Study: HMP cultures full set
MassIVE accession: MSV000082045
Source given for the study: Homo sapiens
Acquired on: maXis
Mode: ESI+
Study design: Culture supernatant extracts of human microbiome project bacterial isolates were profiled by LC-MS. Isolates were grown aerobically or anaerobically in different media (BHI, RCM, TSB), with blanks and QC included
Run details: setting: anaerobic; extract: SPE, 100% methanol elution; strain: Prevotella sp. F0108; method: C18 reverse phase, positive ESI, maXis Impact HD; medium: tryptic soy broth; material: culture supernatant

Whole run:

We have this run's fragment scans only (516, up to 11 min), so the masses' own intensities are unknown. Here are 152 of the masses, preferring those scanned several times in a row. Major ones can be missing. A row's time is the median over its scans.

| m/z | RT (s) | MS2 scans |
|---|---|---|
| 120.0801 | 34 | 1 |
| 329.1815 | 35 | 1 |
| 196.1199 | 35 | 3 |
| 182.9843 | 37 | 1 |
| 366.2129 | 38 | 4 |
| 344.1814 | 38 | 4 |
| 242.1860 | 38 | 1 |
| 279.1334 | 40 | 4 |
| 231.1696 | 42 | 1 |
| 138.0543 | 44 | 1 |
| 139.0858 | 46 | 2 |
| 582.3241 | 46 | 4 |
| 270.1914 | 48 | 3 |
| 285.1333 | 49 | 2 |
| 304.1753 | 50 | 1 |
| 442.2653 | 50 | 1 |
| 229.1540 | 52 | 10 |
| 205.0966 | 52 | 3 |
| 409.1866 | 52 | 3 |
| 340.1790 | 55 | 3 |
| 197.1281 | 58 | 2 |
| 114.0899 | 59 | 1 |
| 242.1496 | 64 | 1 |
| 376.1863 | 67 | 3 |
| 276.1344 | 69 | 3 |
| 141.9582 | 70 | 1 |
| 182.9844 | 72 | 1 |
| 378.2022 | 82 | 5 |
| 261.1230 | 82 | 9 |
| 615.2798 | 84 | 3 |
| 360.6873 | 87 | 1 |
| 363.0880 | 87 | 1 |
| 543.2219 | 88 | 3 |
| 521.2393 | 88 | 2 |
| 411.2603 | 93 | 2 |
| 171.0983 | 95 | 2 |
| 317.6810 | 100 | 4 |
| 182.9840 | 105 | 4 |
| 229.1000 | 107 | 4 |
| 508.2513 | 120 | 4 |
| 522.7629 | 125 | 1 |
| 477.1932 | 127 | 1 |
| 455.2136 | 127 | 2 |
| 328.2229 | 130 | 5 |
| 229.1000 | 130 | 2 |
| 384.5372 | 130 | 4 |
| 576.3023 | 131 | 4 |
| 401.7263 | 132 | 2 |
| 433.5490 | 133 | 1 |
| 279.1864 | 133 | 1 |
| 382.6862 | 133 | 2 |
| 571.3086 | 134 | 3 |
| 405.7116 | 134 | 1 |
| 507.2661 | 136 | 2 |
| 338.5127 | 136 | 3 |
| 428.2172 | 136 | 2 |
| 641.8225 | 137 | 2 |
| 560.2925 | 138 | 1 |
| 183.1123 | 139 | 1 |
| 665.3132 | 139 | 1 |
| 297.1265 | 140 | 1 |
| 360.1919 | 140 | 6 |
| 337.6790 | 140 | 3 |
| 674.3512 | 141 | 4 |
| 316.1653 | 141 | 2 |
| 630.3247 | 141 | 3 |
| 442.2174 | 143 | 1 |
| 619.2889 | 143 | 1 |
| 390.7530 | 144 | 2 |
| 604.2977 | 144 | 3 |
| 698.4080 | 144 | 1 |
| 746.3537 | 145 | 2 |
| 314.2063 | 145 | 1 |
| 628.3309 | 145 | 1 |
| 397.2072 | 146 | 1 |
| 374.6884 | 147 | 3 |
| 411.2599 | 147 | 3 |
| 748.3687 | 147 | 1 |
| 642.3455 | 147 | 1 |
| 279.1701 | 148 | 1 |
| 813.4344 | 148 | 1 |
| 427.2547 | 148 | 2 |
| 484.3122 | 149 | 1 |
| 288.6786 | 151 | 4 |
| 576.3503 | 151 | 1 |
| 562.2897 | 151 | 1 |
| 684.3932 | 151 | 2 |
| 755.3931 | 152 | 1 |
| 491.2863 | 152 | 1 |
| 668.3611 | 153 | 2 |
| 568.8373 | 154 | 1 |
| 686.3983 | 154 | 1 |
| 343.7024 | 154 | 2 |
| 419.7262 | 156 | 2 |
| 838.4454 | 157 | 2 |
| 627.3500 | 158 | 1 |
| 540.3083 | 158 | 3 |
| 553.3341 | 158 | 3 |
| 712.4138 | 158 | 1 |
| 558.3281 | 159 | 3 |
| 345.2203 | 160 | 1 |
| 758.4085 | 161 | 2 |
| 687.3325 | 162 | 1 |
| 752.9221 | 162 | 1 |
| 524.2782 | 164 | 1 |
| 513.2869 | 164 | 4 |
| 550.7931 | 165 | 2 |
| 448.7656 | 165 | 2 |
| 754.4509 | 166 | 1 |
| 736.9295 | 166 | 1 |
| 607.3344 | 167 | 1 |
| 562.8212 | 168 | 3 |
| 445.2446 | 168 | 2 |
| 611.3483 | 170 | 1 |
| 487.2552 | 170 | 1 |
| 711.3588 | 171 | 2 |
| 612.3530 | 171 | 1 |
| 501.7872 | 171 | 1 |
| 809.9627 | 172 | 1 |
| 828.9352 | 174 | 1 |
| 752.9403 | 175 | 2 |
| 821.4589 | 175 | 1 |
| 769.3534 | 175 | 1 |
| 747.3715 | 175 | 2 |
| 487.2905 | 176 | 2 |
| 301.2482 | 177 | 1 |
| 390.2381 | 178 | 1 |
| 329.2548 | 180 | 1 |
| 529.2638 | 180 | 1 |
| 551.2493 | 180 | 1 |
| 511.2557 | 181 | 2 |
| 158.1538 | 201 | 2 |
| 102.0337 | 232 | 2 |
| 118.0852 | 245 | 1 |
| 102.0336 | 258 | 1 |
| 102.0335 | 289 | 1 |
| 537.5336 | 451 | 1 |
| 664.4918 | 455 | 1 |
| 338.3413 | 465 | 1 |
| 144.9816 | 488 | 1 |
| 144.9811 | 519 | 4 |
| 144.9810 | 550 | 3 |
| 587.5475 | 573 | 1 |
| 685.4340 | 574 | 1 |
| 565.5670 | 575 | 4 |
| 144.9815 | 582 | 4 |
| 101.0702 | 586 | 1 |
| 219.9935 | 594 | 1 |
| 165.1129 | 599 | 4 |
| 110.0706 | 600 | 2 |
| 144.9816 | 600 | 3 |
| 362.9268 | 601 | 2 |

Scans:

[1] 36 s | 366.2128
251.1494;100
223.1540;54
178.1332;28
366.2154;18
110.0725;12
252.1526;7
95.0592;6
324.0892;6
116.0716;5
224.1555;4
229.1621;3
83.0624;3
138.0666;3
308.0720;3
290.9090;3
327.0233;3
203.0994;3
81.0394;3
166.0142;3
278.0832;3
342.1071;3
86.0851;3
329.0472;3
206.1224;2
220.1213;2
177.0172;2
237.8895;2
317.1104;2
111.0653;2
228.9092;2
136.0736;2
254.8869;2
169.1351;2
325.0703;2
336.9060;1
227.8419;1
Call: Ion C17H28N5O4+, likely [M+H]+ of C17H27N5O4; structure open.
Peak formulas, by exact mass:
  m/z 95.0592 C5H7N2+
  m/z 178.1332 C10H16N3+
  m/z 223.1540 C11H19N4O+
  m/z 251.1494 C12H19N4O2+
  m/z 366.2154 C17H28N5O4+ precursor

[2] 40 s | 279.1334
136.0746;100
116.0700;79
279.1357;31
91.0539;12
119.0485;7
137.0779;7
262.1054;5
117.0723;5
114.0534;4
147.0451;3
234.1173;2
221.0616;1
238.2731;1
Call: Level 2: tyrosyl-proline | C14H18N2O4 | [M+H]+ | NC(Cc1ccc(O)cc1)C(=O)N1CCCC1C(=O)O.
Peak formulas, by exact mass:
  m/z 91.0539 C7H7+ benzyl/tropylium
  m/z 114.0534 C5H8NO2+ (piece *N1CCCC1C(=O)O)
  m/z 116.0700 C5H10NO2+ (piece *N1CCCC1C(=O)O)
  m/z 119.0485 C8H7O+
  m/z 136.0746 C8H10NO+ tyrosine immonium
  m/z 262.1054 C14H16NO4+
  m/z 279.1357 C14H19N2O4+ precursor

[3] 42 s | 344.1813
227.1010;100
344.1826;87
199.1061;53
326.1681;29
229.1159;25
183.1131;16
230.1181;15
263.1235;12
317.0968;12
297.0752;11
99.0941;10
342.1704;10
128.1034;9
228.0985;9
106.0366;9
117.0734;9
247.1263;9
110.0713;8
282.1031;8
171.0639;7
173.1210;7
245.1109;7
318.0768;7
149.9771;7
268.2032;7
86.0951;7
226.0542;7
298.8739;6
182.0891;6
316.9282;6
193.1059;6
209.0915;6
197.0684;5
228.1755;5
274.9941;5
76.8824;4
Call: Ion C15H26N3O6+, likely [M+H]+ of C15H25N3O6; structure open.
Peak formulas, by exact mass:
  m/z 86.0951 C5H12N+
  m/z 110.0713 C5H8N3+
  m/z 171.0639 C8H11O4+
  m/z 183.1131 C9H15N2O2+
  m/z 193.1059 C8H17O5+
  m/z 199.1061 C9H15N2O3+
  m/z 209.0915 C10H13N2O3+
  m/z 227.1010 C10H15N2O4+
  m/z 229.1159 C10H17N2O4+
  m/z 230.1181 C14H16NO2+
  m/z 245.1109 C10H17N2O5+
  m/z 247.1263 C10H19N2O5+
  m/z 263.1235 C10H19N2O6+
  m/z 326.1681 C15H24N3O5+
  m/z 344.1826 C15H26N3O6+ precursor

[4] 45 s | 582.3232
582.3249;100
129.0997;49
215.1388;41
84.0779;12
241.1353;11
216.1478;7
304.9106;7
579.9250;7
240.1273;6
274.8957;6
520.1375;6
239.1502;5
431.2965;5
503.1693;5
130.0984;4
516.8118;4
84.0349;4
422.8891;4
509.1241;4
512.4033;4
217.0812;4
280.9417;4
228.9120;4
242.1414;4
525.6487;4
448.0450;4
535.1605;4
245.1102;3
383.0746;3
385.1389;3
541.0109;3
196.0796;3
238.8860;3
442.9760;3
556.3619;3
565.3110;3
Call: Ion C26H44N7O8+, likely [M+H]+ of C26H43N7O8; structure open. This scan alone may not settle the call.
Ranked candidates for C26H43N7O8 [M+H]+:
  CC(C)C(NC(=O)C1CCCN1C(=O)C(CCCCN)NC(=O)C(CCC(N)=O)NC(=O)C1CCC(=O)N1)C(=O)O (in silico) (0.17)
  other (0.83)
Peak formulas, by exact mass:
  m/z 215.1388 C10H19N2O3+
  m/z 216.1478 C13H18N3+
  m/z 239.1502 C11H19N4O2+
  m/z 245.1102 C5H17N4O7+
  m/z 582.3249 C26H44N7O8+ precursor

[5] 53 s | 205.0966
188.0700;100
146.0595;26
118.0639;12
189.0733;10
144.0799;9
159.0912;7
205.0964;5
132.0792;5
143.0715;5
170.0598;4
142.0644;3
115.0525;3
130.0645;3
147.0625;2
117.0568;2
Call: C11H12N2O2, seen as [M+H]+. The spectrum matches Tryptophan, NC(Cc1c[nH]c2ccccc12)C(=O)O (MSI level 2). Could also be O=C(O)CNCc1c[nH]c2ccccc12.
Peak formulas, by exact mass:
  m/z 118.0639 C8H8N+
  m/z 130.0645 C9H8N+
  m/z 132.0792 C9H10N+
  m/z 142.0644 C10H8N+
  m/z 144.0799 C10H10N+
  m/z 146.0595 C9H8NO+
  m/z 159.0912 C10H11N2+
  m/z 170.0598 C11H8NO+
  m/z 188.0700 C11H10NO2+
  m/z 205.0964 C11H13N2O2+ precursor

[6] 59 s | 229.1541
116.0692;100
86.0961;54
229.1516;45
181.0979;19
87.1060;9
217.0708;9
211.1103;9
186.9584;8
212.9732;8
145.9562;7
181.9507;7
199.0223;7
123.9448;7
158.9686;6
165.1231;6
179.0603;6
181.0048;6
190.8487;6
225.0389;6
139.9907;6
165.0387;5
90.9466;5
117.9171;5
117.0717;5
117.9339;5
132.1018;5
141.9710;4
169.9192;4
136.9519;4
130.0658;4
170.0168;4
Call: Ion C11H21N2O3+, likely [M+H]+ of C11H20N2O3; structure open.
Ranked candidates for C11H20N2O3 [M+H]+:
  H-Ile-Pro-OH, CCC(C)C(N)C(=O)N1CCCC1C(=O)O (0.14)
  Leucylproline, CC(C)CC(N)C(=O)N1CCCC1C(=O)O (0.11)
  other (0.75)
Peak formulas, by exact mass:
  m/z 86.0961 C5H12N+
  m/z 116.0692 C5H10NO2+
  m/z 132.1018 C6H14NO2+
  m/z 165.1231 C6H17N2O3+
  m/z 181.0979 C9H13N2O2+
  m/z 229.1516 C11H21N2O3+ precursor

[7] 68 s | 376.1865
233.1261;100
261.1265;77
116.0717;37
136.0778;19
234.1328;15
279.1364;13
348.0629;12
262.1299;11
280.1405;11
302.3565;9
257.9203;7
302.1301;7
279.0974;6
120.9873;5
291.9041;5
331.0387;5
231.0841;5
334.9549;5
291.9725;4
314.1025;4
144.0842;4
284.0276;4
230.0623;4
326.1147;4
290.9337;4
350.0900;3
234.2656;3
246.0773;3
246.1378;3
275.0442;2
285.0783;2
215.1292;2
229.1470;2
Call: [M+H]+ of C19H25N3O5; probably Pro-Tyr-Pro, O=C(NC(Cc1ccc(O)cc1)C(=O)N1CCCC1C(=O)O)C1CCCN1 or a near isomer.
Peak formulas, by exact mass:
  m/z 233.1261 C13H17N2O2+
  m/z 234.1328 C10H20NO5+
  m/z 261.1265 C17H15N3+•
  m/z 279.0974 C13H15N2O5+
  m/z 279.1364 C17H17N3O+•
  m/z 280.1405 C14H20N2O4+•

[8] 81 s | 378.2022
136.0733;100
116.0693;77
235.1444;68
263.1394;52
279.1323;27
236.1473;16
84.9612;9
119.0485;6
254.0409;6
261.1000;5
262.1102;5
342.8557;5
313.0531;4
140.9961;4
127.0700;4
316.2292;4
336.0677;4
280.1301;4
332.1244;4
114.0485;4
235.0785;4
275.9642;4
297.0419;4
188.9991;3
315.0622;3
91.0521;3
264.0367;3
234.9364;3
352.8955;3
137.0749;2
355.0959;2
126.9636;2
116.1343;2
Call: Ion C19H28N3O5+, likely [M+H]+ of C19H27N3O5; structure open.
Ranked candidates for C19H27N3O5 [M+H]+:
  Tyr-Val-Pro, CC(C)C(NC(=O)C(N)Cc1ccc(O)cc1)C(=O)N1CCCC1C(=O)O (0.14)
  Val-Tyr-Pro, CC(C)C(N)C(=O)NC(Cc1ccc(O)cc1)C(=O)N1CCCC1C(=O)O (0.07)
  other (0.79)
Peak formulas, by exact mass:
  m/z 116.0693 C5H10NO2+
  m/z 119.0485 C8H7O+
  m/z 235.1444 C13H19N2O2+
  m/z 261.1000 C17H13N2O+
  m/z 263.1394 C14H19N2O3+
  m/z 279.1323 C14H19N2O4+

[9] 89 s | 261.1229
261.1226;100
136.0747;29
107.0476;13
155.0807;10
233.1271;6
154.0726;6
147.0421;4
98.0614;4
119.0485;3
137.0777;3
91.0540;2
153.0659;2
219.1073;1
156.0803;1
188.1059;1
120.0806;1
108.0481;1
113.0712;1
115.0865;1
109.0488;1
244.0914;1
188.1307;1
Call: Tentative: cyclo(tyrosyl-prolyl) (C14H16N2O3, [M+H]+), O=C1C(Cc2ccc(O)cc2)N=C(O)C2CCCN12, or a close isomer.
Peak formulas, by exact mass:
  m/z 91.0540 C7H7+
  m/z 107.0476 C7H7O+
  m/z 113.0712 C5H9N2O+
  m/z 119.0485 C8H7O+
  m/z 136.0747 C8H10NO+
  m/z 153.0659 C7H9N2O2+
  m/z 154.0726 C7H10N2O2+•
  m/z 155.0807 C7H11N2O2+
  m/z 188.1059 C12H14NO+
  m/z 233.1271 C13H17N2O2+
  m/z 261.1226 C14H17N2O3+ precursor

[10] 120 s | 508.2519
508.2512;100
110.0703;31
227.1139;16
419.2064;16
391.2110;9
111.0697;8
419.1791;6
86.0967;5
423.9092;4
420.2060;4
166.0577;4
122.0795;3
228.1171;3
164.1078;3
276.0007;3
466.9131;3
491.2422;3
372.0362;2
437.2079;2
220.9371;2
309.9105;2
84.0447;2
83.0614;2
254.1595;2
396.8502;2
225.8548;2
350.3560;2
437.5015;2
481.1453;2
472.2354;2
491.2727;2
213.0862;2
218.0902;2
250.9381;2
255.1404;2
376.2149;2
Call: Ion C22H34N7O7+, likely [M+H]+ of C22H33N7O7; structure open. This scan alone may not settle the call.
Peak formulas, by exact mass:
  m/z 84.0447 C4H6NO+
  m/z 86.0967 C5H12N+
  m/z 110.0703 C5H8N3+
  m/z 227.1139 C9H15N4O3+
  m/z 255.1404 C6H19N6O5+
  m/z 508.2512 C22H34N7O7+ precursor

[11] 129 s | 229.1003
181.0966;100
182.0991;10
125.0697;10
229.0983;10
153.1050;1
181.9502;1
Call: [M+H]+ of C10H16N2O2S; a weak lead is cyclo(methionylpropyl), CSCCC1NC(=O)C2CCCN2C1=O or something close to it.
Peak formulas, by exact mass:
  m/z 125.0697 C6H9N2O+
  m/z 181.0966 C9H13N2O2+
  m/z 229.0983 C10H17N2O2S+ precursor

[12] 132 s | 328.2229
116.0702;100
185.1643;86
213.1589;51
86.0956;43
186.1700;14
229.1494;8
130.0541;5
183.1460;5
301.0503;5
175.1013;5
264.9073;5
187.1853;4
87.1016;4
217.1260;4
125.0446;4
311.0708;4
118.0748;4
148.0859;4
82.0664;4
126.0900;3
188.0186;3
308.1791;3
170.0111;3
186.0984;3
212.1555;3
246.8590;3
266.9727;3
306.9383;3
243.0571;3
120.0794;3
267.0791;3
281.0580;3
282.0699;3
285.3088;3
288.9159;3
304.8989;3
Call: Ion C16H30N3O4+, likely [M+H]+ of C16H29N3O4; structure open. Likely class: Carboxylic acids and derivatives.
Ranked candidates for C16H29N3O4 [M+H]+:
  Val-Leu-Pro, CC(C)CC(NC(=O)C(N)C(C)C)C(=O)N1CCCC1C(=O)O (0.29)
  Val-Ile-Pro, CCC(C)C(NC(=O)C(N)C(C)C)C(=O)N1CCCC1C(=O)O (0.14)
  Ile-Val-Pro, CCC(C)C(N)C(=O)NC(C(=O)N1CCCC1C(=O)O)C(C)C (0.06)
  Leu-Val-Pro, CC(C)CC(N)C(=O)NC(C(=O)N1CCCC1C(=O)O)C(C)C (0.05)
  other (0.46)
Peak formulas, by exact mass:
  m/z 86.0956 C5H12N+
  m/z 116.0702 C5H10NO2+
  m/z 185.1643 C10H21N2O+
  m/z 213.1589 C11H21N2O2+

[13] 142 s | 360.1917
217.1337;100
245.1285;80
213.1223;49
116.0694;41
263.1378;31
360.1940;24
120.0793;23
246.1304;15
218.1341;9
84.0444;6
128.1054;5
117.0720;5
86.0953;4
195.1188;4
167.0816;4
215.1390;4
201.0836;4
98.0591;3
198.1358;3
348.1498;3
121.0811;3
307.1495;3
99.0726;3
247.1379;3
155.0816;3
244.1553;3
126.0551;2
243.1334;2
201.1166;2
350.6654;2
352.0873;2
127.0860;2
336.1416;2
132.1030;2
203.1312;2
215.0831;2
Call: Ion C19H26N3O4+, likely [M+H]+ of C19H25N3O4; structure open.
Ranked candidates for C19H25N3O4 [M+H]+:
  Pro-Phe-Pro, O=C(NC(Cc1ccccc1)C(=O)N1CCCC1C(=O)O)C1CCCN1 (0.53)
  Phe-Pro-Pro, NC(Cc1ccccc1)C(=O)N1CCCC1C(=O)N1CCCC1C(=O)O (0.10)
  other (0.37)
Peak formulas, by exact mass:
  m/z 84.0444 C4H6NO+
  m/z 86.0953 C5H12N+
  m/z 116.0694 C5H10NO2+
  m/z 120.0793 C8H10N+
  m/z 128.1054 C7H14NO+
  m/z 167.0816 C8H11N2O2+
  m/z 213.1223 C10H17N2O3+
  m/z 215.1390 C10H19N2O3+
  m/z 217.1337 C13H17N2O+
  m/z 245.1285 C14H17N2O2+
  m/z 263.1378 C14H19N2O3+
  m/z 360.1940 C19H26N3O4+ precursor

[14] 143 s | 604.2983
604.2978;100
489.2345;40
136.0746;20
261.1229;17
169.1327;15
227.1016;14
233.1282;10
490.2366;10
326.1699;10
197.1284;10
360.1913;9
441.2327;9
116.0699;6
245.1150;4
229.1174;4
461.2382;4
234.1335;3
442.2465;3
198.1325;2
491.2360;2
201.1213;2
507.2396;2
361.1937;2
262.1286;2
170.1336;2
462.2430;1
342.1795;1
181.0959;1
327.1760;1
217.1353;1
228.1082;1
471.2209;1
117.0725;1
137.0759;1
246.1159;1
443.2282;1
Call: [M+H]+ of C29H41N5O9; probably beta-casochemotide-1, CC(C)C(NC(=O)C1CCCN1C(=O)C(N)Cc1ccc(O)cc1)C(=O)NC(CCC(=O)O)C(=O)N1CCCC1C(=O)O or a near isomer. Likely class: Polypeptides.
Peak formulas, by exact mass:
  m/z 116.0699 C5H10NO2+
  m/z 136.0746 C8H10NO+
  m/z 169.1327 C9H17N2O+
  m/z 197.1284 C10H17N2O2+
  m/z 227.1016 C10H15N2O4+
  m/z 229.1174 C10H17N2O4+
  m/z 233.1282 C13H17N2O2+
  m/z 261.1229 C14H17N2O3+
  m/z 326.1699 C15H24N3O5+
  m/z 360.1913 C19H26N3O4+
  m/z 441.2327 C20H33N4O7+
  m/z 461.2382 C23H33N4O6+
  m/z 489.2345 C24H33N4O7+
  m/z 507.2396 C24H35N4O8+
  m/z 604.2978 C29H42N5O9+ precursor

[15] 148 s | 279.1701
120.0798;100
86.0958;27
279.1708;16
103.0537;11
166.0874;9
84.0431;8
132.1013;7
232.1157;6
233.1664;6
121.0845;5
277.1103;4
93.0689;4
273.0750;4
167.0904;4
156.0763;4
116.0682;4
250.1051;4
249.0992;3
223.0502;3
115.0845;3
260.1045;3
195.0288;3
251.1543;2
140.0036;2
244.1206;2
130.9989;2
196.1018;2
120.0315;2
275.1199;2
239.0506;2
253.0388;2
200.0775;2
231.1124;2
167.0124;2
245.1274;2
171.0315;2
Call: [M+H]+ of C15H22N2O3; a weak lead is H-Phe-Leu-OH, CC(C)CC(NC(=O)C(N)Cc1ccccc1)C(=O)O or something close to it. Likely class: Carboxylic acids and derivatives.
Peak formulas, by exact mass:
  m/z 84.0431 C4H6NO+
  m/z 86.0958 C5H12N+
  m/z 93.0689 C7H9+
  m/z 103.0537 C8H7+
  m/z 120.0798 C8H10N+
  m/z 132.1013 C6H14NO2+
  m/z 279.1708 C15H23N2O3+ precursor

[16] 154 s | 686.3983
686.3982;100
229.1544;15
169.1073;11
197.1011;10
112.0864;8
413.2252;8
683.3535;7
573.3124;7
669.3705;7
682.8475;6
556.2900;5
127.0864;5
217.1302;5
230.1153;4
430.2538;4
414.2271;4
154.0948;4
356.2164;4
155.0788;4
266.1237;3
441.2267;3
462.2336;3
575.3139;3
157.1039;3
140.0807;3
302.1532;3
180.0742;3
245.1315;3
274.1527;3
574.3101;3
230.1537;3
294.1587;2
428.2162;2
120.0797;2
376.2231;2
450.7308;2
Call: [M+H]+ of C33H51N9O7; a weak lead is CCC(C)C(NC(=O)C1CCCN1C(=O)C(Cc1ccccc1)NC(=O)C1CCCN1C(=O)CNC(=O)C(N)CCCNC(=N)N)C(=O)O or something close to it.
Ranked candidates for C33H51N9O7 [M+H]+:
  CCC(C)C(NC(=O)C1CCCN1C(=O)C(Cc1ccccc1)NC(=O)C1CCCN1C(=O)CNC(=O)C(N)CCCNC(=N)N)C(=O)O (0.36)
  other (0.64)
Peak formulas, by exact mass:
  m/z 112.0864 C5H10N3+
  m/z 120.0797 C8H10N+
  m/z 127.0864 C6H11N2O+
  m/z 140.0807 C6H10N3O+
  m/z 169.1073 C7H13N4O+
  m/z 197.1011 C7H17O6+
  m/z 229.1544 C11H21N2O3+
  m/z 230.1537 C15H20NO+
  m/z 294.1587 C18H20N3O+
  m/z 414.2271 C24H32NO5+
  m/z 441.2267 C26H33O6+
  m/z 462.2336 C22H32N5O6+
  m/z 575.3139 C28H43N6O7+
  m/z 669.3705 C33H49N8O7+
  m/z 686.3982 C33H52N9O7+ precursor

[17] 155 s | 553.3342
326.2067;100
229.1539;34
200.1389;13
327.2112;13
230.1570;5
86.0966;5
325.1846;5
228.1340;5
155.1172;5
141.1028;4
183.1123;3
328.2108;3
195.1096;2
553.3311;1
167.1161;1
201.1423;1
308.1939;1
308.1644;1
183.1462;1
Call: [M+H]+ of C26H44N6O7; a weak lead is CCC(C)C(NC(=O)C(N)CC(N)=O)C(=O)N1CCCC1C(=O)N1CCCC1C(=O)NC(CC(C)C)C(=O)O or something close to it. Likely class: Polypeptides.
Peak formulas, by exact mass:
  m/z 86.0966 C5H12N+
  m/z 155.1172 C8H15N2O+
  m/z 200.1389 C9H18N3O2+
  m/z 228.1340 C10H18N3O3+
  m/z 229.1539 C11H21N2O3+
  m/z 326.2067 C16H28N3O4+
  m/z 553.3311 C26H45N6O7+ precursor

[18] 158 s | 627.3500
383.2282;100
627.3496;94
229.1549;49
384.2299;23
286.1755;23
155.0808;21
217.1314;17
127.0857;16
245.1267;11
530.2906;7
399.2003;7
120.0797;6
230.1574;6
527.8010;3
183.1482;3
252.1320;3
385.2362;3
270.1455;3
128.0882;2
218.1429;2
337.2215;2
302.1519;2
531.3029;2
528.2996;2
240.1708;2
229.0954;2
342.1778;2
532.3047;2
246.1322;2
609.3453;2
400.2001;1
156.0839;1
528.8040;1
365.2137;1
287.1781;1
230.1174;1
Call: [M+H]+ of C32H46N6O7; probably Isoleucine, L-prolyl-phenylalanyl-prolylglycyl-prolyl-, CCC(C)C(NC(=O)C1CCCN1C(=O)CNC(=O)C1CCCN1C(=O)C(Cc1ccccc1)NC(=O)C1CCCN1)C(=O)O or a near isomer. Likely class: Polypeptides.
Peak formulas, by exact mass:
  m/z 120.0797 C8H10N+
  m/z 127.0857 C6H11N2O+
  m/z 155.0808 C7H11N2O2+
  m/z 229.1549 C11H21N2O3+
  m/z 245.1267 C14H17N2O2+
  m/z 286.1755 C13H24N3O4+
  m/z 383.2282 C18H31N4O5+
  m/z 627.3496 C32H47N6O7+ precursor

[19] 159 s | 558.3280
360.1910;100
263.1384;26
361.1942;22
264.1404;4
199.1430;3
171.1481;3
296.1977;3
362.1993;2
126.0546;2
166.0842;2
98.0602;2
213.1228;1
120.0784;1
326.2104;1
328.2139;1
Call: [M+H]+ of C29H43N5O6; probably CC(C)C(N)C(=O)NC(C(=O)N1CCCC1C(=O)N1CCCC1C(=O)NC(Cc1ccccc1)C(=O)O)C(C)C or a near isomer. Likely class: Polypeptides.
Peak formulas, by exact mass:
  m/z 263.1384 C14H19N2O3+
  m/z 360.1910 C19H26N3O4+

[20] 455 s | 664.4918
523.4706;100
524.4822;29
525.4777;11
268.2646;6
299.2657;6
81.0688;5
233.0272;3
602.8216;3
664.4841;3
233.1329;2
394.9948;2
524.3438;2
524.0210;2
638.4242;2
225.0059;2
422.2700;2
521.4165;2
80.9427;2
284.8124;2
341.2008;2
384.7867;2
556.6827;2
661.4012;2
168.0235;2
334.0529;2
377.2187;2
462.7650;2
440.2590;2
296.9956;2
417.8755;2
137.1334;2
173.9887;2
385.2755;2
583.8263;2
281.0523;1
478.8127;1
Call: Lipid: PE 30:0 (C35H70NO8P, [M+H]+).
Peak formulas, by exact mass:
  m/z 81.0688 C6H9+
  m/z 268.2646 C17H34NO+
  m/z 523.4706 C33H63O4+
  m/z 664.4841 C35H71NO8P+ precursor

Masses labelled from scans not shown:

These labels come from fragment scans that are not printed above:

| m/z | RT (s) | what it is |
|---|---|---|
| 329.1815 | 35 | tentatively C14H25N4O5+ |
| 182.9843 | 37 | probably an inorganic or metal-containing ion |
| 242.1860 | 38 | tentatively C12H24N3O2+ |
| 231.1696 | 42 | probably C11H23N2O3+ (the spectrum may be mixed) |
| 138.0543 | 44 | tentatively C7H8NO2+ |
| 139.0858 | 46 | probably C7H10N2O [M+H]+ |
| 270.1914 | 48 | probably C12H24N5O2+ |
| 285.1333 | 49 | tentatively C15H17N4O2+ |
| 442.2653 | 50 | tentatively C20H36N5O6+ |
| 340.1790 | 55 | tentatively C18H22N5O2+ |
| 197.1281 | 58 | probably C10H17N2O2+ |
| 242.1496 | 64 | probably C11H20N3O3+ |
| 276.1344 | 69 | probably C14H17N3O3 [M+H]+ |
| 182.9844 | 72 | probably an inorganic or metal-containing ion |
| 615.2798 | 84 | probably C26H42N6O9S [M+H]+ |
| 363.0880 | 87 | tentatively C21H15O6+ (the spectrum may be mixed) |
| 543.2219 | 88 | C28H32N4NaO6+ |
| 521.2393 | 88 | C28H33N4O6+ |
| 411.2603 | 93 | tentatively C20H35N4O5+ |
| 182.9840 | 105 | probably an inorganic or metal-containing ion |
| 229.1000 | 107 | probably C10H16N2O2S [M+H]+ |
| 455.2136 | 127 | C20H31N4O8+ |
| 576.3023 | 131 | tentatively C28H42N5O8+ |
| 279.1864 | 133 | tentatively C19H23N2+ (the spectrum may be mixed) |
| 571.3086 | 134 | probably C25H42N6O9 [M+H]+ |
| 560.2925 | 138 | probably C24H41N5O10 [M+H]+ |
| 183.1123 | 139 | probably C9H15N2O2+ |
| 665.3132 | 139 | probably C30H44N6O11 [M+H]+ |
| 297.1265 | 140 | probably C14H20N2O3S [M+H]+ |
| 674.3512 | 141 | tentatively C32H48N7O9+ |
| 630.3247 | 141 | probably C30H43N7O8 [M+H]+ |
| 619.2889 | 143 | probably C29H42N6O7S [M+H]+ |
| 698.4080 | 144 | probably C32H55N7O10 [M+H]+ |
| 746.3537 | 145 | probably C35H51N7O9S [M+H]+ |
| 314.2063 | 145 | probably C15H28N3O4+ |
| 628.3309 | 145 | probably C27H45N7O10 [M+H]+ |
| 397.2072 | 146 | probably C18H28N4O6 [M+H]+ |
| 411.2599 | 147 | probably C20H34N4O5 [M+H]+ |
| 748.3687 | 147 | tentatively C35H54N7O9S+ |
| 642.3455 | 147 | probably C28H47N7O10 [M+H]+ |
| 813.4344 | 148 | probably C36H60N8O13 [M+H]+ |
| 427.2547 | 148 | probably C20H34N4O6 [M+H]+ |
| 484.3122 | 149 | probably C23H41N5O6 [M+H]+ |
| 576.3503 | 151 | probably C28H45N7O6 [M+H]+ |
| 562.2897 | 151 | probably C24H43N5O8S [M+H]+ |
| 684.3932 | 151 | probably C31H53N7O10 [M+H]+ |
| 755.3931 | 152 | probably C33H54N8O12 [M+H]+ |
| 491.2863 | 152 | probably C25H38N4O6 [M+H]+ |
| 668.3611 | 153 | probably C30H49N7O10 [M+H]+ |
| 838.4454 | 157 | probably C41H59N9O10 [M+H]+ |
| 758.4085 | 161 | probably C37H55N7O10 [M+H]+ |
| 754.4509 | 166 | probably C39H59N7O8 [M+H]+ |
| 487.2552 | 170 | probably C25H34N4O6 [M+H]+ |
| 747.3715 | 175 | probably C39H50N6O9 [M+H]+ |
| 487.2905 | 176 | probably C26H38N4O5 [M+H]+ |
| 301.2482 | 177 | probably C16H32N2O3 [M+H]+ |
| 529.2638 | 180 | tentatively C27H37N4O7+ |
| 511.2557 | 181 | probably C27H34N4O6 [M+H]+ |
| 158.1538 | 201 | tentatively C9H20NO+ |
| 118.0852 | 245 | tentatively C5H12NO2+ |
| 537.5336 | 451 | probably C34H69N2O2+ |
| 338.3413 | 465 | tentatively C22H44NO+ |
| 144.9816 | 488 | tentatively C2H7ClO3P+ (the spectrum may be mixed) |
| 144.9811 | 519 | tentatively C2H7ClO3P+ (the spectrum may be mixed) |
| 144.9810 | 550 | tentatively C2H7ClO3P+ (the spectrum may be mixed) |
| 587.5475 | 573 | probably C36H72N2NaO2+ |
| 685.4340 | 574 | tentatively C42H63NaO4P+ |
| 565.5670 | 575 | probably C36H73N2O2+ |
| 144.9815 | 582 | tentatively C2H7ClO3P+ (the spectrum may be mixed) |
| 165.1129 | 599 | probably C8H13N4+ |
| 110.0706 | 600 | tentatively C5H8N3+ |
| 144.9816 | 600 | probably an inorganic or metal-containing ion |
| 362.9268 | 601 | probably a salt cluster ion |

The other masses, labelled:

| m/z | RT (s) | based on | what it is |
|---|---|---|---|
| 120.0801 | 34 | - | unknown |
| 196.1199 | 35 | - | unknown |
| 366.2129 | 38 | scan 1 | probably C17H27N5O4 [M+H]+ |
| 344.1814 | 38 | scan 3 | probably C15H25N3O6 [M+H]+ |
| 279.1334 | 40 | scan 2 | putatively tyrosyl-proline, C14H18N2O4 [M+H]+ |
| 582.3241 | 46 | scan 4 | probably C26H43N7O8 [M+H]+ |
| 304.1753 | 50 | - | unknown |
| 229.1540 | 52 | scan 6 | probably C11H20N2O3 [M+H]+ |
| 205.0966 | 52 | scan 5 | putatively Tryptophan or an isomer, C11H12N2O2 [M+H]+ |
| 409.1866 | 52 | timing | probably [2M+H]+ of the molecule that gives 205.0966 (putatively Tryptophan or an isomer) |
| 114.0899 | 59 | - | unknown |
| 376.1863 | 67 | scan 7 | likely Pro-Tyr-Pro or an isomer, C19H25N3O5 [M+H]+ |
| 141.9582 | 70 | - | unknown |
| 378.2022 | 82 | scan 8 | probably C19H27N3O5 [M+H]+ |
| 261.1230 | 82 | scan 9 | tentatively cyclo(tyrosyl-prolyl) or an isomer, C14H16N2O3 [M+H]+ |
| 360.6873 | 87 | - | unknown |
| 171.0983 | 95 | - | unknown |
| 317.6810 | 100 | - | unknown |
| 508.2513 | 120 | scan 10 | probably C22H33N7O7 [M+H]+ |
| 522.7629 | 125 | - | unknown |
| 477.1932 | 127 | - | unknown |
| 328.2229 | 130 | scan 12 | probably C16H29N3O4 [M+H]+ |
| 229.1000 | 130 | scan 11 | tentatively cyclo(methionylpropyl) or an isomer, C10H16N2O2S [M+H]+ |
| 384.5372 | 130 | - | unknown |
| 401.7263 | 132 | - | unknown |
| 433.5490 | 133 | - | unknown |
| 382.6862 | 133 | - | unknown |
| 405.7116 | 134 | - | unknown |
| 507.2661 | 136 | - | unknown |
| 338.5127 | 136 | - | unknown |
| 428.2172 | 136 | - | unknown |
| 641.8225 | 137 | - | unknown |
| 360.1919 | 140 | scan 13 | probably C19H25N3O4 [M+H]+ |
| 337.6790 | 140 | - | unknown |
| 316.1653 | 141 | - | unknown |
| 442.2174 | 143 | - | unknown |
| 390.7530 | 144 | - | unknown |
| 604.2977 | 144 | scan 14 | likely beta-casochemotide-1 or an isomer, C29H41N5O9 [M+H]+ |
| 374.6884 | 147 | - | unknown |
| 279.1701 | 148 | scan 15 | tentatively H-Phe-Leu-OH or an isomer, C15H22N2O3 [M+H]+ |
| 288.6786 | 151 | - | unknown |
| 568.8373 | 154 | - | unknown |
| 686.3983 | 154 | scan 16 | tentatively CCC(C)C(NC(=O)C1CCCN1C(=O)C(Cc1ccccc1)NC(=O)C1CCCN1C(=O)CNC(=O)C(N)CCCNC(=N)N)C(=O)O or an isomer, C33H51N9O7 [M+H]+ |
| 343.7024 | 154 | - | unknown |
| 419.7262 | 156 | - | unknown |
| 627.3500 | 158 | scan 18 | likely Isoleucine, L-prolyl-phenylalanyl-prolylglycyl-prolyl- or an isomer, C32H46N6O7 [M+H]+ |
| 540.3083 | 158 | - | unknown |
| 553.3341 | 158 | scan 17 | tentatively CCC(C)C(NC(=O)C(N)CC(N)=O)C(=O)N1CCCC1C(=O)N1CCCC1C(=O)NC(CC(C)C)C(=O)O or an isomer, C26H44N6O7 [M+H]+ |
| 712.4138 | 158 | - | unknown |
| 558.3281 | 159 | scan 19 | likely CC(C)C(N)C(=O)NC(C(=O)N1CCCC1C(=O)N1CCCC1C(=O)NC(Cc1ccccc1)C(=O)O)C(C)C or an isomer, C29H43N5O6 [M+H]+ |
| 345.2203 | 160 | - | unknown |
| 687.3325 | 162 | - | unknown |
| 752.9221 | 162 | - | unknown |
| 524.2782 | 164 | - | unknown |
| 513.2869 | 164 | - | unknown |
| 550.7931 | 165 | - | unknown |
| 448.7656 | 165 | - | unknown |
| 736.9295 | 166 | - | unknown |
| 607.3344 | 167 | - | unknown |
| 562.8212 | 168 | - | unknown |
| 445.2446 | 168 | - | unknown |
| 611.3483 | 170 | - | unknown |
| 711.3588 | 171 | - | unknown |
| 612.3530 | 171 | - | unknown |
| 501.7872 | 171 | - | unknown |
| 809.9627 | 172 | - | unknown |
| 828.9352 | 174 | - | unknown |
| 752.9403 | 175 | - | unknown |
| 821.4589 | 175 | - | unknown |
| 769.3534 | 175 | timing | probably [M+Na]+ of the molecule that gives 747.3715 (C39H50N6O9) |
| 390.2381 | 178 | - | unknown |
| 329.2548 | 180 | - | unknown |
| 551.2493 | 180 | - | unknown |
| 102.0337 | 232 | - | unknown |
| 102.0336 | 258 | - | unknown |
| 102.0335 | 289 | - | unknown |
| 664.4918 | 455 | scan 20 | PE 30:0, C35H70NO8P [M+H]+ |
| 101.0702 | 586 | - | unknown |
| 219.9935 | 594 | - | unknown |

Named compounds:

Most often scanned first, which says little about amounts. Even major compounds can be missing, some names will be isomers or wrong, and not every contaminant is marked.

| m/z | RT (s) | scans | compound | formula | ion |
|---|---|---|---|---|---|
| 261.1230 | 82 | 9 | tentatively cyclo(tyrosyl-prolyl) or an isomer | C14H16N2O3 | [M+H]+ |
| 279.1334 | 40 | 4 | putatively tyrosyl-proline | C14H18N2O4 | [M+H]+ |
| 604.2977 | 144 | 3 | likely beta-casochemotide-1 or an isomer | C29H41N5O9 | [M+H]+ |
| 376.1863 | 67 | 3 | likely Pro-Tyr-Pro or an isomer | C19H25N3O5 | [M+H]+ |
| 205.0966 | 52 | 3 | putatively Tryptophan or an isomer | C11H12N2O2 | [M+H]+ |
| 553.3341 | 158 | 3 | tentatively CCC(C)C(NC(=O)C(N)CC(N)=O)C(=O)N1CCCC1C(=O)N1CCCC1C(=O)NC(CC(C)C)C(=O)O or an isomer | C26H44N6O7 | [M+H]+ |
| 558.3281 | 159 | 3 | likely CC(C)C(N)C(=O)NC(C(=O)N1CCCC1C(=O)N1CCCC1C(=O)NC(Cc1ccccc1)C(=O)O)C(C)C or an isomer | C29H43N5O6 | [M+H]+ |
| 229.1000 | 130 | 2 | tentatively cyclo(methionylpropyl) or an isomer | C10H16N2O2S | [M+H]+ |
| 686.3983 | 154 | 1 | tentatively CCC(C)C(NC(=O)C1CCCN1C(=O)C(Cc1ccccc1)NC(=O)C1CCCN1C(=O)CNC(=O)C(N)CCCNC(=N)N)C(=O)O or an isomer | C33H51N9O7 | [M+H]+ |
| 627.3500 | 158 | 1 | likely Isoleucine, L-prolyl-phenylalanyl-prolylglycyl-prolyl- or an isomer | C32H46N6O7 | [M+H]+ |
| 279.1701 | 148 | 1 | tentatively H-Phe-Leu-OH or an isomer | C15H22N2O3 | [M+H]+ |
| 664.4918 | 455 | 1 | PE 30:0 | C35H70NO8P | [M+H]+ |